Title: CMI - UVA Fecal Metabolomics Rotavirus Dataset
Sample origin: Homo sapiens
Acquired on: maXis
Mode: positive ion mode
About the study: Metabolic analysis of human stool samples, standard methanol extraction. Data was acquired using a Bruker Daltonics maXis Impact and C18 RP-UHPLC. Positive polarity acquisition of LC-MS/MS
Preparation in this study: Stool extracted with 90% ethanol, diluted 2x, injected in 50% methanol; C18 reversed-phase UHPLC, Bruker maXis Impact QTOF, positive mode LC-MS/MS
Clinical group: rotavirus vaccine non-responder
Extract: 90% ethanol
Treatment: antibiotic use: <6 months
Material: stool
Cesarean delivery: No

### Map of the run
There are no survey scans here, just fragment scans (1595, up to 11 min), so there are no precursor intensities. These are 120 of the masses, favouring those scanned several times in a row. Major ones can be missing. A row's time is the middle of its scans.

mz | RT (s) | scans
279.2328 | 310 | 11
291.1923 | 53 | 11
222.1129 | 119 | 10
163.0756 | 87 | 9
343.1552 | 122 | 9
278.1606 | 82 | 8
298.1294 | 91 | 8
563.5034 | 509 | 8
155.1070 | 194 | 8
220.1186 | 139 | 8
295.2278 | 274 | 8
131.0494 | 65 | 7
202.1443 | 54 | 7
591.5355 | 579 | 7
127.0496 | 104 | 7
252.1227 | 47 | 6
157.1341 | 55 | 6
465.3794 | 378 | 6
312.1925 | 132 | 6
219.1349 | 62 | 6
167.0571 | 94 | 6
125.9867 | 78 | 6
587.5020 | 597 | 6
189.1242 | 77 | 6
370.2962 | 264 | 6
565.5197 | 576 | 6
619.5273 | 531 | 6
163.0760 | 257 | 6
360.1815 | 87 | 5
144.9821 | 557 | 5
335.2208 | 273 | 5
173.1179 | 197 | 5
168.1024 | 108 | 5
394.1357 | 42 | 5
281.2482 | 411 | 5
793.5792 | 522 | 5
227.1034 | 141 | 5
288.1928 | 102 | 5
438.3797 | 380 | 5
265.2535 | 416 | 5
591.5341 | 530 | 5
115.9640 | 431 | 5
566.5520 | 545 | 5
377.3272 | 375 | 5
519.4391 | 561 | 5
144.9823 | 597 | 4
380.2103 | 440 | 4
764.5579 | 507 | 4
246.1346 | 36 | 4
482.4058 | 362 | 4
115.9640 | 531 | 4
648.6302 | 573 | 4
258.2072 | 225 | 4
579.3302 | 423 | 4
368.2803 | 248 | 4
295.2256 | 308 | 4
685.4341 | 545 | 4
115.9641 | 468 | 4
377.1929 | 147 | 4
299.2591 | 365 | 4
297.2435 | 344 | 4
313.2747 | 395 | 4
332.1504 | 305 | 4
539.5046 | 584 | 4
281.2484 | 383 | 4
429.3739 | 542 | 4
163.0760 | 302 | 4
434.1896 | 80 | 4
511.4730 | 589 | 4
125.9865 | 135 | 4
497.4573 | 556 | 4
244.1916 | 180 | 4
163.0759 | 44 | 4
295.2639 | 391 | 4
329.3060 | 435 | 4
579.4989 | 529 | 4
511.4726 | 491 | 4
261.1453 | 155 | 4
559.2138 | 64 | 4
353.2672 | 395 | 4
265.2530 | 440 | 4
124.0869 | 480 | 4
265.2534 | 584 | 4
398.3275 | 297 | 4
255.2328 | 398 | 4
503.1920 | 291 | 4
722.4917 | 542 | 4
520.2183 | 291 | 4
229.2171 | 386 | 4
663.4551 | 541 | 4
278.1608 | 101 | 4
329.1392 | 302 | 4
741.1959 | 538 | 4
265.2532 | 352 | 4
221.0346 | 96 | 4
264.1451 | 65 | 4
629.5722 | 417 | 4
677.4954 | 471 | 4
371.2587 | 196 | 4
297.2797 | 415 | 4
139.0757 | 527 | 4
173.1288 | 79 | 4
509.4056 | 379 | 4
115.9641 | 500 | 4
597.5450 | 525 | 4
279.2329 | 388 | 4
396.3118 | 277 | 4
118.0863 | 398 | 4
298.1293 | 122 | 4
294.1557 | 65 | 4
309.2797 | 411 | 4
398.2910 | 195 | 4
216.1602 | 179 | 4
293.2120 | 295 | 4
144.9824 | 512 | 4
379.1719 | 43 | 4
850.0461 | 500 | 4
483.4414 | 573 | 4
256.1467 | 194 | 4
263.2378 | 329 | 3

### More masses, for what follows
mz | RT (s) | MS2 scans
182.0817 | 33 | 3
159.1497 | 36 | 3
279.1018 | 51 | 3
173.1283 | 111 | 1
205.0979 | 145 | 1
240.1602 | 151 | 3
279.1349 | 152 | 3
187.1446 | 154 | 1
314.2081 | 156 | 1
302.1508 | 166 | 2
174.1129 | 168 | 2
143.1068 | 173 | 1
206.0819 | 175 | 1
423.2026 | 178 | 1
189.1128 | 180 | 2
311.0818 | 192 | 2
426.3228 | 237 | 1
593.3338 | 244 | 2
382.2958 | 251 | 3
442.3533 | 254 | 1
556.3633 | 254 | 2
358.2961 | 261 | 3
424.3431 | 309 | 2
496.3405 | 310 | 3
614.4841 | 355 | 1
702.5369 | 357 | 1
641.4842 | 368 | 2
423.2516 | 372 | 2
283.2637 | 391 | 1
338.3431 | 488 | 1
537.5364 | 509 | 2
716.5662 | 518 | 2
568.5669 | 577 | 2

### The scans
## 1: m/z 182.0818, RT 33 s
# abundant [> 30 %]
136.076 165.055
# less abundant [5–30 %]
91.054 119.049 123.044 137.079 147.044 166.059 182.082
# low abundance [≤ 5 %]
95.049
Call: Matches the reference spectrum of Tyrosine. Formula C9H11NO3, ion [M+H]+, structure NC(Cc1ccc(O)cc1)C(=O)O.
Assigned peaks: 91.054: C7H7+ (C2H5NO3 lost); 95.049: C6H7O+ (C3H5NO2 lost); 119.049: C8H7O+ (CH5NO2 lost); 123.044: C7H7O2+ (C2H5NO lost); 136.076: C8H10NO+ (CH2O2 lost); 147.044: C9H7O2+ (H2O + NH3 lost); 165.055: C9H9O3+ (NH3 lost); 182.082: C9H12NO3+ precursor

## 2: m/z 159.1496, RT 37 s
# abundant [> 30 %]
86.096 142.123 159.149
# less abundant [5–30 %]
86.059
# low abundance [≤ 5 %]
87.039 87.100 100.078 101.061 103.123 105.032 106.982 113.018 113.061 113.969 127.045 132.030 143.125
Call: Tentatively C3:0 Cadaverine, CCC(=O)NCCCCCN (C8H18N2O, [M+H]+). A better scan would help confirm this. Confidence 0.61.
Candidates for C8H18N2O [M+H]+, with the chance of each: 61% C3:0 Cadaverine, CCC(=O)NCCCCCN; 39% something else
Assigned peaks: 86.059: C4H8NO+ (C4H11N lost); 86.096: C5H12N+ (C3H7NO lost); 103.123: C5H15N2+ (C3H4O lost); 142.123: C8H16NO+ (NH3 lost); 159.149: C8H19N2O+ precursor

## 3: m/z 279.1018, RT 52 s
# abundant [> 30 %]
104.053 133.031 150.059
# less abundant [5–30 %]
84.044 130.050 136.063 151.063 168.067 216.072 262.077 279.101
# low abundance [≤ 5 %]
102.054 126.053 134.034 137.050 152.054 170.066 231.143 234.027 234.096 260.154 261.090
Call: Tentative: gamma-Glutamylmethionine (C10H18N2O5S, [M+H]+), CSCCC(N=C(O)CCC(N)C(=O)O)C(=O)O, or a close isomer.
Assigned peaks: 84.044: C4H6NO+; 102.054: C4H8NO2+; 104.053: C4H10NS+; 130.050: C5H8NO3+; 133.031: C5H9O2S+; 150.059: C5H12NO2S+; 261.090: C10H17N2O4S+ (H2O lost); 279.101: C10H19N2O5S+ precursor

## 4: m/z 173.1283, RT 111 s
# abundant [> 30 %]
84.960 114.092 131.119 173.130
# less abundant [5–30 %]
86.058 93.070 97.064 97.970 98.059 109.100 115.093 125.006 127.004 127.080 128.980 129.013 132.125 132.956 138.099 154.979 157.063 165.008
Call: Tentatively N-(4-acetamidobutyl)acetamide, CC(=O)NCCCCNC(C)=O (C8H16N2O2, [M+H]+). A better scan would help confirm this. Confidence 0.55.
Candidates for C8H16N2O2 [M+H]+, with the chance of each: 55% N-(4-acetamidobutyl)acetamide, CC(=O)NCCCCNC(C)=O; 45% something else
Assigned peaks: 93.070: C7H9+; 97.064: C6H9O+ (C2H8N2O lost); 114.092: C6H12NO+ (C2H5NO lost); 131.119: C6H15N2O+ (C2H2O lost); 173.130: C8H17N2O2+ precursor

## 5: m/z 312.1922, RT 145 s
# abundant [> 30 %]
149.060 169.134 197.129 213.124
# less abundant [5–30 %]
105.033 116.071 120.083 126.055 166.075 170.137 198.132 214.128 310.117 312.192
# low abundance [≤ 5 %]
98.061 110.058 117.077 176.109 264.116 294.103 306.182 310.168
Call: Likely Val-pro-pro, CC(C)C(N)C(=O)N1CCCC1C(=O)N1CCCC1C(=O)O or a close isomer (C15H25N3O4, [M+H]+). Confidence 0.81.
Assigned peaks: 105.033: C7H5O+; 116.071: C5H10NO2+; 126.055: C6H8NO2+; 149.060: C9H9O2+; 169.134: C9H17N2O+; 197.129: C10H17N2O2+; 213.124: C10H17N2O3+ (C5H9NO lost); 312.192: C15H26N3O4+ precursor

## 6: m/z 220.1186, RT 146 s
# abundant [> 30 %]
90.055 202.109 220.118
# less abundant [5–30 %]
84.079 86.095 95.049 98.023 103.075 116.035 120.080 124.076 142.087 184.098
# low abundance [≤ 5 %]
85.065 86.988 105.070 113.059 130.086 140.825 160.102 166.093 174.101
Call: [M+H]+ of C9H17NO5, probably pantothenic acid, CC(C)(CO)C(O)C(=O)NCCC(=O)O. Confidence 0.89.
Candidates for C9H17NO5 [M+H]+, with the chance of each: 89% pantothenic acid, CC(C)(CO)C(O)C(=O)NCCC(=O)O; 11% something else
Assigned peaks: 85.065: C5H9O+; 90.055: C3H8NO2+; 95.049: C6H7O+; 103.075: C5H11O2+ (*C(O)C(C)(C)CO); 105.070: C8H9+; 113.059: C6H9O2+; 116.035: C4H6NO3+ (*C(=O)NCCC(=O)O); 124.076: C7H10NO+; 130.086: C6H12NO2+ (C3H6O3 lost); 142.087: C7H12NO2+ (C2H6O3 lost); 220.118: C9H18NO5+ precursor

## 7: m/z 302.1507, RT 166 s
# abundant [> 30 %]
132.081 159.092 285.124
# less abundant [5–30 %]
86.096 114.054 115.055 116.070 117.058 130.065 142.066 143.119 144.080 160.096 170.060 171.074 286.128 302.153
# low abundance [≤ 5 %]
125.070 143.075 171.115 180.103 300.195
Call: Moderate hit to trp-pro, NC(Cc1c[nH]c2ccccc12)C(=O)N1CCCC1C(=O)O; C16H19N3O3 as [M+H]+. The formula is firmer than the structure.
Assigned peaks: 132.081: C9H10N+; 144.080: C10H10N+; 159.092: C10H11N2+; 170.060: C11H8NO+; 285.124: C16H17N2O3+ (NH3 lost); 302.153: C16H20N3O3+ precursor

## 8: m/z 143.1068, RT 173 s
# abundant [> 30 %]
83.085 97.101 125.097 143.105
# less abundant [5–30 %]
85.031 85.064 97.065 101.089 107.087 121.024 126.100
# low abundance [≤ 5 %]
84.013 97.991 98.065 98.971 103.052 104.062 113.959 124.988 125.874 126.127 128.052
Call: Tentatively gamma-Octanolactone, CCCCC1CCC(=O)O1 or a related isomer (C8H14O2, [M+H]+). A better scan would help confirm this. Confidence 0.52.
Candidates for C8H14O2 [M+H]+, with the chance of each: 23% gamma-Octanolactone, CCCCC1CCC(=O)O1; 16% CCCC1CCCC(=O)O1; 3% Cyclohexylacetic acid, O=C(O)CC1CCCCC1; 58% something else
Assigned peaks: 97.065: C6H9O+ (C2H6O lost); 97.101: C7H13+ (CH2O2 lost); 125.097: C8H13O+ (H2O lost); 143.105: C8H15O2+ precursor

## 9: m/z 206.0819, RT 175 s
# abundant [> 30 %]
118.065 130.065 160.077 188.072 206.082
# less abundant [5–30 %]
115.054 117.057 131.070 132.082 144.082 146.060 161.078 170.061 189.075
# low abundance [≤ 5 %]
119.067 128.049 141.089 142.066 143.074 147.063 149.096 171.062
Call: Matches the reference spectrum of Indolelactic acid. Formula C11H11NO3, ion [M+H]+, structure OC(=O)C(O)Cc1c[nH]c2ccccc12.
Assigned peaks: 115.054: C9H7+ (C2H5NO3 lost); 118.065: C8H8N+ (*c1c[nH]c2ccccc12); 130.065: C9H8N+ indolylmethyl (quinolinium); 132.082: C9H10N+ (*Cc1c[nH]c2ccccc12); 142.066: C10H8N+ (CH2O2 + H2O lost); 146.060: C9H8NO+ (C2H4O2 lost); 160.077: C10H10NO+ (CH2O2 lost); 170.061: C11H8NO+ (2 H2O lost); 188.072: C11H10NO2+ (H2O lost); 206.082: C11H12NO3+ precursor

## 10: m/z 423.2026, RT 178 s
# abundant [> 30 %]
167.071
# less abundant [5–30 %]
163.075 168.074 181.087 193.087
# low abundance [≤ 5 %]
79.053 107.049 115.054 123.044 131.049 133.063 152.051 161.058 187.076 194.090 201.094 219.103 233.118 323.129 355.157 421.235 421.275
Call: Tentatively 5,5'-Dimethoxysecoisolariciresinol, COc1cc(CC(CO)C(CO)Cc2cc(OC)c(O)c(OC)c2)cc(OC)c1O or a related isomer (C22H30O8, [M+H]+). A better scan would help confirm this. Confidence 0.51.
Candidates for C22H30O8 [M+H]+, with the chance of each: 31% 5,5'-Dimethoxysecoisolariciresinol, COc1cc(CC(CO)C(CO)Cc2cc(OC)c(O)c(OC)c2)cc(OC)c1O; 4% COc1cc(CC(O)C(O)CC(O)CCc2cc(OC)c(O)c(OC)c2)ccc1O; 65% something else
Assigned peaks: 123.044: C7H7O2+; 167.071: C9H11O3+; 233.118: C14H17O3+

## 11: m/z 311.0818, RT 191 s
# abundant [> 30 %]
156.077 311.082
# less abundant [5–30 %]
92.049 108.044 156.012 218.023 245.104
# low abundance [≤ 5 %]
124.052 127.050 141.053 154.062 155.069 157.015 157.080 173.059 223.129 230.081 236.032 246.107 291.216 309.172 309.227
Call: [M+H]+ of C12H14N4O4S, probably Sulfadimethoxine, COc1cc(NS(=O)(=O)c2ccc(N)cc2)nc(OC)n1. Confidence 0.79.
Candidates for C12H14N4O4S [M+H]+, with the chance of each: 79% Sulfadimethoxine, COc1cc(NS(=O)(=O)c2ccc(N)cc2)nc(OC)n1; 9% sulphamoprine, COc1cc(OC)nc(NS(=O)(=O)c2ccc(N)cc2)n1; 5% Sulfadoxine, COc1ncnc(NS(=O)(=O)c2ccc(N)cc2)c1OC; 7% something else
Assigned peaks: 92.049: C6H6N+ (*c1ccc(N)cc1); 108.044: C6H6NO+; 127.050: C5H7N2O2+; 154.062: C6H8N3O2+ (*Nc1cc(OC)nc(OC)n1); 156.012: C6H6NO2S+ (*S(=O)(=O)c1ccc(N)cc1); 156.077: C6H10N3O2+ (*Nc1cc(OC)nc(OC)n1); 218.023: C6H8N3O4S+ (*S(=O)(=O)Nc1cc(OC)nc(OC)n1); 245.104: C12H13N4O2+ (H2O2S lost); 311.082: C12H15N4O4S+ precursor

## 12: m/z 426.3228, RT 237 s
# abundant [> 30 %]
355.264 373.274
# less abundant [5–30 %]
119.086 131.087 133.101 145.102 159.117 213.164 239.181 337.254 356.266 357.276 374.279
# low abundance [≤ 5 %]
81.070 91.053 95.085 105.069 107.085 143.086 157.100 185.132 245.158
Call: Neutral formula C24H40O5 ([M+NH4]+); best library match cholic acid, SMILES CC(CCC(=O)O)C1CCC2C3C(O)CC4CC(O)CCC4(C)C3CC(O)C12C.
Assigned peaks: 81.070: C6H9+; 95.085: C7H11+; 105.069: C8H9+; 107.085: C8H11+; 119.086: C9H11+; 133.101: C10H13+; 143.086: C11H11+; 145.102: C11H13+; 159.117: C12H15+; 213.164: C16H21+; 337.254: C24H33O+; 355.264: C24H35O2+; 373.274: C24H37O3+ (2 H2O + NH3 lost)

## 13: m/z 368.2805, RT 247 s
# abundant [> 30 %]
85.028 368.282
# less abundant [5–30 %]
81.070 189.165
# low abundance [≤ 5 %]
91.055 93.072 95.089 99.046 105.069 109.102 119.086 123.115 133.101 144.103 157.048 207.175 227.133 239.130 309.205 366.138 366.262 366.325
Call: [M+H]+ of CAR 14:2, C21H37NO4 (rule-based lipid annotation).
Assigned peaks: 81.070: C6H9+; 85.028: C4H5O2+; 91.055: C7H7+; 133.101: C10H13+; 144.103: C7H14NO2+; 189.165: C14H21+; 207.175: C14H23O+; 368.282: C21H38NO4+ precursor

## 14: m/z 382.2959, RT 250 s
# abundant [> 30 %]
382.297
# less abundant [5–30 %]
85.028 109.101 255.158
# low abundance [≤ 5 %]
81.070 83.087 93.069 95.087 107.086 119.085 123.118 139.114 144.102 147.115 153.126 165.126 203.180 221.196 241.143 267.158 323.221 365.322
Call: Fragments are those of a acylcarnitine. Mass fits CAR 15:2, C22H39NO4, as [M+H]+.
Assigned peaks: 81.070: C6H9+; 85.028: C4H5O2+; 93.069: C7H9+; 107.086: C8H11+; 109.101: C8H13+; 119.085: C9H11+; 123.118: C9H15+; 144.102: C7H14NO2+; 203.180: C15H23+; 241.143: C13H21O4+; 255.158: C14H23O4+; 382.297: C22H40NO4+ precursor

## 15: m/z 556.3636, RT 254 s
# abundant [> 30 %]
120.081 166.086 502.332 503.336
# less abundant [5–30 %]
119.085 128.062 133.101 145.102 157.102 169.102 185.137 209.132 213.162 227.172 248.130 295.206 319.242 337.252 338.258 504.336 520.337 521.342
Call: Tentative: Phe-CA (C33H49NO6, [M+H]+), CC(CCC(=O)NC(Cc1ccccc1)C(=O)O)C1CCC2C3C(O)CC4CC(O)CCC4(C)C3CC(O)C12C, or a close isomer.
Assigned peaks: 119.085: C9H11+; 120.081: C8H10N+; 133.101: C10H13+; 145.102: C11H13+; 157.102: C12H13+; 166.086: C9H12NO2+; 209.132: C16H17+; 295.206: C21H27O+; 319.242: C24H31+; 337.252: C24H33O+; 502.332: C33H44NO3+ (3 H2O lost)

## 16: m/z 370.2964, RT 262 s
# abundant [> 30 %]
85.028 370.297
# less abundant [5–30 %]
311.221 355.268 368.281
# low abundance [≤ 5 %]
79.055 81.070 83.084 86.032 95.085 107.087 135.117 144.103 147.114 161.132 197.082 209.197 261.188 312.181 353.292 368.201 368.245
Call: CAR 14:1, C21H39NO4, [M+H]+; acylcarnitine by its class-specific fragments.
Assigned peaks: 79.055: C6H7+; 81.070: C6H9+; 85.028: C4H5O2+; 95.085: C7H11+; 135.117: C10H15+; 197.082: C10H13O4+; 311.221: C18H31O4+ (C3H9N lost); 370.297: C21H40NO4+ precursor

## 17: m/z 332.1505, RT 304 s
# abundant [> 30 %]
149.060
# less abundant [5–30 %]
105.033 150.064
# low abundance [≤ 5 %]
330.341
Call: Best structure, with high confidence: Diethylene glycol dibenzoate, O=C(OCCOCCOC(=O)c1ccccc1)c1ccccc1 (C18H18O5, [M+NH4]+). Confidence 0.97.
Candidates for C18H18O5 [M+NH4]+, with the chance of each: 97% Diethylene glycol dibenzoate, O=C(OCCOCCOC(=O)c1ccccc1)c1ccccc1; 3% something else
Assigned peaks: 105.033: C7H5O+ benzoyl; 149.060: C9H9O2+ (*CCOC(=O)c1ccccc1)

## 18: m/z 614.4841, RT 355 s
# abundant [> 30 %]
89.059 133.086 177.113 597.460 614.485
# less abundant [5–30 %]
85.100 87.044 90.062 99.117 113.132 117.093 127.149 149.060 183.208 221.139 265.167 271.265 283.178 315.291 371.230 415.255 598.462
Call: Tentatively CCCCCCCCCCCCCOCCOCCOCCOCCOCCOCCOCCOCCOCCO or a related isomer (C31H64O10, [M+NH4]+). Confidence 0.51.
Candidates for C31H64O10 [M+NH4]+, with the chance of each: 37% CCCCCCCCCCCCCOCCOCCOCCOCCOCCOCCOCCOCCOCCO; 6% CC(C)CCCCCCCCCCOCCOCCOCCOCCOCCOCCOCCOCCOCCO; 4% CCCCCCCCCCC(C)COCCOCCOCCOCCOCCOCCOCCOCCOCCO; 53% something else
Assigned peaks: 85.100: C6H13+; 87.044: C4H7O2+; 89.059: C4H9O2+; 99.117: C7H15+; 113.132: C8H17+; 133.086: C6H13O3+; 149.060: C9H9O2+; 221.139: C10H21O5+; 265.167: C15H23NO3+•; 315.291: C22H37N+•; 415.255: C18H39O10+; 597.460: C31H65O10+ (NH3 lost); 614.485: C31H68NO10+ precursor

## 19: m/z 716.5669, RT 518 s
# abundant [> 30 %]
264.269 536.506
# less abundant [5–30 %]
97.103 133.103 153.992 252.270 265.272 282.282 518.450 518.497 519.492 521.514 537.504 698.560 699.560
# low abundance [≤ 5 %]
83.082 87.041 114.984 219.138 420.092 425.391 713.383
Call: Tentatively the lipid HexCer 34:1;O3 (C40H77NO9, [M+H]+). A better scan would help confirm this. Confidence 0.67.
Assigned peaks: 219.138: C14H19O2+; 264.269: C18H34N+; 519.492: C38H63+; 536.506: C34H66NO3+; 537.504: C38H65O+; 698.560: C40H76NO8+ (H2O lost)

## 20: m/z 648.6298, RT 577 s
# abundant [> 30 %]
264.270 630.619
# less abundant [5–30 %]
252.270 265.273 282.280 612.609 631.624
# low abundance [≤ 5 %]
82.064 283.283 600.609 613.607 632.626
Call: Level 3: Cer 18:1;O2/24:1 | C42H81NO3 | [M+H]+.
Assigned peaks: 264.270: C18H34N+; 282.280: C18H36NO+; 612.609: C42H78NO+ (2 H2O lost); 630.619: C42H80NO2+ (H2O lost)

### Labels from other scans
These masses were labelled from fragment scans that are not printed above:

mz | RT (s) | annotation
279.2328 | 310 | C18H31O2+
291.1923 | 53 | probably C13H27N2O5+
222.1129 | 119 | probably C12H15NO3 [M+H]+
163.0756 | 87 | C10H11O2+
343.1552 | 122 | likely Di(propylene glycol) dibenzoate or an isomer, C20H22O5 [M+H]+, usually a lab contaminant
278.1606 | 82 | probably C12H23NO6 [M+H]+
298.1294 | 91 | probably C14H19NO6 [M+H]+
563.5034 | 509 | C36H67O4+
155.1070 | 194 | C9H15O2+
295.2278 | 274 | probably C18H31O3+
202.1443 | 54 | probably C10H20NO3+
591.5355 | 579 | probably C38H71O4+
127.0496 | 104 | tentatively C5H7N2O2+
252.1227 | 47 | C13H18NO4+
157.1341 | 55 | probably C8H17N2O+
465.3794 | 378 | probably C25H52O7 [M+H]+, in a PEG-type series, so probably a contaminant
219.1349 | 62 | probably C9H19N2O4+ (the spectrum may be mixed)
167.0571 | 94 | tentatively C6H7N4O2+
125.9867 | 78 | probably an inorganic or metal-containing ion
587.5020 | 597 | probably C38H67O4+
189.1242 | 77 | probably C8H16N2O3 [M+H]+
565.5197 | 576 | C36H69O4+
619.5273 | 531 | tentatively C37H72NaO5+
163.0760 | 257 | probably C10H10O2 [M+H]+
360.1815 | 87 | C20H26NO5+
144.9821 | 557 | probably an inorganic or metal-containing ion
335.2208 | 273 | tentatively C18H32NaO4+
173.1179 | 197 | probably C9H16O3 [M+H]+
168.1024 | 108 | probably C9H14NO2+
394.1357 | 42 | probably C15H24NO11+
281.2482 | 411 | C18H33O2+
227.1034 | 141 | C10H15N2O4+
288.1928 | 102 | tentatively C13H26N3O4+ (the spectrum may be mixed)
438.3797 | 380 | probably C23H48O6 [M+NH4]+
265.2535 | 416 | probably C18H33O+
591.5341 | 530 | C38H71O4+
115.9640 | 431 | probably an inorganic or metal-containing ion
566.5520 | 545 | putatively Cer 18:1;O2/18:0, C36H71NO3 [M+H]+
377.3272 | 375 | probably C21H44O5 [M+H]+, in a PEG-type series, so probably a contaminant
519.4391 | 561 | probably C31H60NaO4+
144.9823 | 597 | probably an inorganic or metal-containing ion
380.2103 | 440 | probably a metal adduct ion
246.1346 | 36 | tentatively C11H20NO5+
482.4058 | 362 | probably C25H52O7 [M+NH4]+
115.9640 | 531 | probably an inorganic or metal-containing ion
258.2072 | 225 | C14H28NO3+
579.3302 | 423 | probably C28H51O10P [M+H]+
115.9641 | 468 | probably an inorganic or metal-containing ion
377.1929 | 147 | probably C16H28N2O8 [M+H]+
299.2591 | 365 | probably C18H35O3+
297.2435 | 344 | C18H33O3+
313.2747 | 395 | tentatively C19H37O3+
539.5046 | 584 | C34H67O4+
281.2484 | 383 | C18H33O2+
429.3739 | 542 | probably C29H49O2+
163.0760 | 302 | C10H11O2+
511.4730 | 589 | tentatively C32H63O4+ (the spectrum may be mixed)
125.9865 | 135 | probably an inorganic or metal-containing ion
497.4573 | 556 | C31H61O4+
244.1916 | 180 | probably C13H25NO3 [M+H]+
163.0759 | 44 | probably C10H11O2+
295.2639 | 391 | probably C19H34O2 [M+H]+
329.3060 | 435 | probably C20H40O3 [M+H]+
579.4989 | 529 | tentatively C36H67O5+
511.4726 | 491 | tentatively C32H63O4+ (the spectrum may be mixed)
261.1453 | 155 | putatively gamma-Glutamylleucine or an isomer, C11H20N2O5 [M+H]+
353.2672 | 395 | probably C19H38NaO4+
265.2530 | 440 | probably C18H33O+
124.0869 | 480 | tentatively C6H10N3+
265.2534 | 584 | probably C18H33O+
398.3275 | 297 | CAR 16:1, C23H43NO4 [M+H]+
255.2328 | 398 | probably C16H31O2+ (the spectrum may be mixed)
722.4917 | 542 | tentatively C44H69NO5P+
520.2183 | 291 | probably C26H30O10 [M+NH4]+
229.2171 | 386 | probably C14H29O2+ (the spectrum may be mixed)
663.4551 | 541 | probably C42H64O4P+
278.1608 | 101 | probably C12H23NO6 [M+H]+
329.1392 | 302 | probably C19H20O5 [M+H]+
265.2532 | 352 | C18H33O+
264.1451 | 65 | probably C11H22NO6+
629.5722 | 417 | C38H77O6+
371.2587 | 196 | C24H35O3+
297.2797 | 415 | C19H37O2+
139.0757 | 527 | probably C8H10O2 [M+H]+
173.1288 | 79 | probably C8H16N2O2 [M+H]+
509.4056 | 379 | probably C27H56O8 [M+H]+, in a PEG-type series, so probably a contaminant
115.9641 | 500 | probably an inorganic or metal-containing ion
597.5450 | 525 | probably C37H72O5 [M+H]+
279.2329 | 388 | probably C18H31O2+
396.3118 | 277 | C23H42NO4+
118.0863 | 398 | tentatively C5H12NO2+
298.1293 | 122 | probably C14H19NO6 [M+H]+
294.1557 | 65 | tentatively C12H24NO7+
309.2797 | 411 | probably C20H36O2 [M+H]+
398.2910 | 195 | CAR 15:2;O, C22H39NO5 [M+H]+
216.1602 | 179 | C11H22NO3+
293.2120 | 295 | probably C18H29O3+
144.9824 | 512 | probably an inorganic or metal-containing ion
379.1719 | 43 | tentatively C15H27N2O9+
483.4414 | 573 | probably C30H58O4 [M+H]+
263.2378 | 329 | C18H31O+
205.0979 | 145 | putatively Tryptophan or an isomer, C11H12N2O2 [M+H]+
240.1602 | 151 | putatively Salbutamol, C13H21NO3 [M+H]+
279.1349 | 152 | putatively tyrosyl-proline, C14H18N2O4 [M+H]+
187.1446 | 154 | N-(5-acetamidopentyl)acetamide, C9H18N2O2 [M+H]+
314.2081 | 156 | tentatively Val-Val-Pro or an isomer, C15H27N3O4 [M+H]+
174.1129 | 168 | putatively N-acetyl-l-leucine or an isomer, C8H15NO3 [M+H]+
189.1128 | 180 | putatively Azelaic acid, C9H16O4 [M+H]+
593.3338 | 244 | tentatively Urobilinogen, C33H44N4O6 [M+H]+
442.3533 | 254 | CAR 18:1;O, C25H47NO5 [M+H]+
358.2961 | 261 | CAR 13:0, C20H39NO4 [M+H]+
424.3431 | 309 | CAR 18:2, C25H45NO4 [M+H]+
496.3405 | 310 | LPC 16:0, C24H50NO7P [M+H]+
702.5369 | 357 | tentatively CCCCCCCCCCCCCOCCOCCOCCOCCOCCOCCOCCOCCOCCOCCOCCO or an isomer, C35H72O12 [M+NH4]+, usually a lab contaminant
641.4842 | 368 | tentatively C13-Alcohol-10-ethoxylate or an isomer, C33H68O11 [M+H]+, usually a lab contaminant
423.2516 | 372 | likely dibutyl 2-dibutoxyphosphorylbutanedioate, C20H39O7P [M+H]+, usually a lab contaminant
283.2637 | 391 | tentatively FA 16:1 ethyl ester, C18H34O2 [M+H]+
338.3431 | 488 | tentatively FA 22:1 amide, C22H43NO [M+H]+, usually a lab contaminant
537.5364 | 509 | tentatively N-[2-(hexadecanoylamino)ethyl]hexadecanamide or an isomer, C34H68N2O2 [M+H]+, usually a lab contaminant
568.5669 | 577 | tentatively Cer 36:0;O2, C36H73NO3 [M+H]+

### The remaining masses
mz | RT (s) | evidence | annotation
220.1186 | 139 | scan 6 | likely pantothenic acid, C9H17NO5 [M+H]+
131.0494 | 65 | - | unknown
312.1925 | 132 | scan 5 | likely Val-pro-pro or an isomer, C15H25N3O4 [M+H]+
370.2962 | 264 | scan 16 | CAR 14:1, C21H39NO4 [M+H]+
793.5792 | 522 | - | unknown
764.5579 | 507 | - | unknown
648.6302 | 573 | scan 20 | Cer 18:1;O2/24:1, C42H81NO3 [M+H]+
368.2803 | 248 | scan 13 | CAR 14:2, C21H37NO4 [M+H]+
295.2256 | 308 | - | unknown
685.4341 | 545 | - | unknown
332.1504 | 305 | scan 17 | Diethylene glycol dibenzoate, C18H18O5 [M+NH4]+, usually a lab contaminant
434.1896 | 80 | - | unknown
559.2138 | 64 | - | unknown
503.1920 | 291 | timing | probably [M+H]+ of the molecule that gives 520.2183 (C26H30O10)
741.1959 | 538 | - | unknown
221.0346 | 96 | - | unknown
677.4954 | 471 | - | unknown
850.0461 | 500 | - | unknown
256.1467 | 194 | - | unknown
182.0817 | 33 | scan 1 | putatively Tyrosine, C9H11NO3 [M+H]+
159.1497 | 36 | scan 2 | tentatively C3:0 Cadaverine, C8H18N2O [M+H]+
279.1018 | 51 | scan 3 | tentatively gamma-Glutamylmethionine or an isomer, C10H18N2O5S [M+H]+
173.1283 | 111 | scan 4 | tentatively N-(4-acetamidobutyl)acetamide, C8H16N2O2 [M+H]+
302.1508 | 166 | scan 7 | tentatively trp-pro or an isomer, C16H19N3O3 [M+H]+
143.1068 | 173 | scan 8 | tentatively gamma-Octanolactone or an isomer, C8H14O2 [M+H]+
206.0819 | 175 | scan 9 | putatively Indolelactic acid, C11H11NO3 [M+H]+
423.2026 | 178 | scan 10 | tentatively 5,5'-Dimethoxysecoisolariciresinol or an isomer, C22H30O8 [M+H]+
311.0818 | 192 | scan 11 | likely Sulfadimethoxine, C12H14N4O4S [M+H]+, often an added standard
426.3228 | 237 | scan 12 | putatively cholic acid, C24H40O5 [M+NH4]+
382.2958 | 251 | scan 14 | CAR 15:2, C22H39NO4 [M+H]+
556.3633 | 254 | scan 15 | tentatively Phe-CA or an isomer, C33H49NO6 [M+H]+
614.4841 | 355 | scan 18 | tentatively CCCCCCCCCCCCCOCCOCCOCCOCCOCCOCCOCCOCCOCCO or an isomer, C31H64O10 [M+NH4]+, usually a lab contaminant
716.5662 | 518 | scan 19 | tentatively HexCer 34:1;O3, C40H77NO9 [M+H]+

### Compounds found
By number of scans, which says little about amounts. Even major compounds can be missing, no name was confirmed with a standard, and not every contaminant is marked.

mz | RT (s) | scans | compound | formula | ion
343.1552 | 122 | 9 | likely Di(propylene glycol) dibenzoate or an isomer, usually a lab contaminant | C20H22O5 | [M+H]+
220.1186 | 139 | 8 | likely pantothenic acid | C9H17NO5 | [M+H]+
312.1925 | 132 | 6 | likely Val-pro-pro or an isomer | C15H25N3O4 | [M+H]+
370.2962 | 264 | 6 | CAR 14:1 | C21H39NO4 | [M+H]+
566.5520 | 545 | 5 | putatively Cer 18:1;O2/18:0 | C36H71NO3 | [M+H]+
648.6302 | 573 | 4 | Cer 18:1;O2/24:1 | C42H81NO3 | [M+H]+
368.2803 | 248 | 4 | CAR 14:2 | C21H37NO4 | [M+H]+
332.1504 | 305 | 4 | Diethylene glycol dibenzoate, usually a lab contaminant | C18H18O5 | [M+NH4]+
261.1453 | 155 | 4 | putatively gamma-Glutamylleucine or an isomer | C11H20N2O5 | [M+H]+
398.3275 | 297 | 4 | CAR 16:1 | C23H43NO4 | [M+H]+
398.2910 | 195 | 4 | CAR 15:2;O | C22H39NO5 | [M+H]+
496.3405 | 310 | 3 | LPC 16:0 | C24H50NO7P | [M+H]+
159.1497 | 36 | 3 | tentatively C3:0 Cadaverine | C8H18N2O | [M+H]+
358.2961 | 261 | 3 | CAR 13:0 | C20H39NO4 | [M+H]+
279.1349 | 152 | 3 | putatively tyrosyl-proline | C14H18N2O4 | [M+H]+
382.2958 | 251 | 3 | CAR 15:2 | C22H39NO4 | [M+H]+
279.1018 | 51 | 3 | tentatively gamma-Glutamylmethionine or an isomer | C10H18N2O5S | [M+H]+
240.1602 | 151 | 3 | putatively Salbutamol | C13H21NO3 | [M+H]+
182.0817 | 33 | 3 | putatively Tyrosine | C9H11NO3 | [M+H]+
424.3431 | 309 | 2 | CAR 18:2 | C25H45NO4 | [M+H]+
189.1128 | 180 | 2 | putatively Azelaic acid | C9H16O4 | [M+H]+
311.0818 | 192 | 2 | likely Sulfadimethoxine, often an added standard | C12H14N4O4S | [M+H]+
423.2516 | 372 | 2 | likely dibutyl 2-dibutoxyphosphorylbutanedioate, usually a lab contaminant | C20H39O7P | [M+H]+
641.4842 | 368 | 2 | tentatively C13-Alcohol-10-ethoxylate or an isomer, usually a lab contaminant | C33H68O11 | [M+H]+
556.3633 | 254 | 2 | tentatively Phe-CA or an isomer | C33H49NO6 | [M+H]+
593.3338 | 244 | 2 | tentatively Urobilinogen | C33H44N4O6 | [M+H]+
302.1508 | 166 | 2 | tentatively trp-pro or an isomer | C16H19N3O3 | [M+H]+
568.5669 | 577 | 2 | tentatively Cer 36:0;O2 | C36H73NO3 | [M+H]+
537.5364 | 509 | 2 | tentatively N-[2-(hexadecanoylamino)ethyl]hexadecanamide or an isomer, usually a lab contaminant | C34H68N2O2 | [M+H]+
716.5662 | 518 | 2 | tentatively HexCer 34:1;O3 | C40H77NO9 | [M+H]+
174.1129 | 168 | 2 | putatively N-acetyl-l-leucine or an isomer | C8H15NO3 | [M+H]+
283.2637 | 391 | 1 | tentatively FA 16:1 ethyl ester | C18H34O2 | [M+H]+
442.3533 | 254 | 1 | CAR 18:1;O | C25H47NO5 | [M+H]+
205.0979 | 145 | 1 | putatively Tryptophan or an isomer | C11H12N2O2 | [M+H]+
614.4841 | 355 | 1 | tentatively CCCCCCCCCCCCCOCCOCCOCCOCCOCCOCCOCCOCCOCCO or an isomer, usually a lab contaminant | C31H64O10 | [M+NH4]+
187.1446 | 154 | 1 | N-(5-acetamidopentyl)acetamide | C9H18N2O2 | [M+H]+
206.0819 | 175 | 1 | putatively Indolelactic acid | C11H11NO3 | [M+H]+
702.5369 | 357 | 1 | tentatively CCCCCCCCCCCCCOCCOCCOCCOCCOCCOCCOCCOCCOCCOCCOCCO or an isomer, usually a lab contaminant | C35H72O12 | [M+NH4]+
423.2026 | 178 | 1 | tentatively 5,5'-Dimethoxysecoisolariciresinol or an isomer | C22H30O8 | [M+H]+
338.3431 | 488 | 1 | tentatively FA 22:1 amide, usually a lab contaminant | C22H43NO | [M+H]+
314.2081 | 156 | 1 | tentatively Val-Val-Pro or an isomer | C15H27N3O4 | [M+H]+
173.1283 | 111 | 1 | tentatively N-(4-acetamidobutyl)acetamide | C8H16N2O2 | [M+H]+
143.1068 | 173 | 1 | tentatively gamma-Octanolactone or an isomer | C8H14O2 | [M+H]+
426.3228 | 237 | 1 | putatively cholic acid | C24H40O5 | [M+NH4]+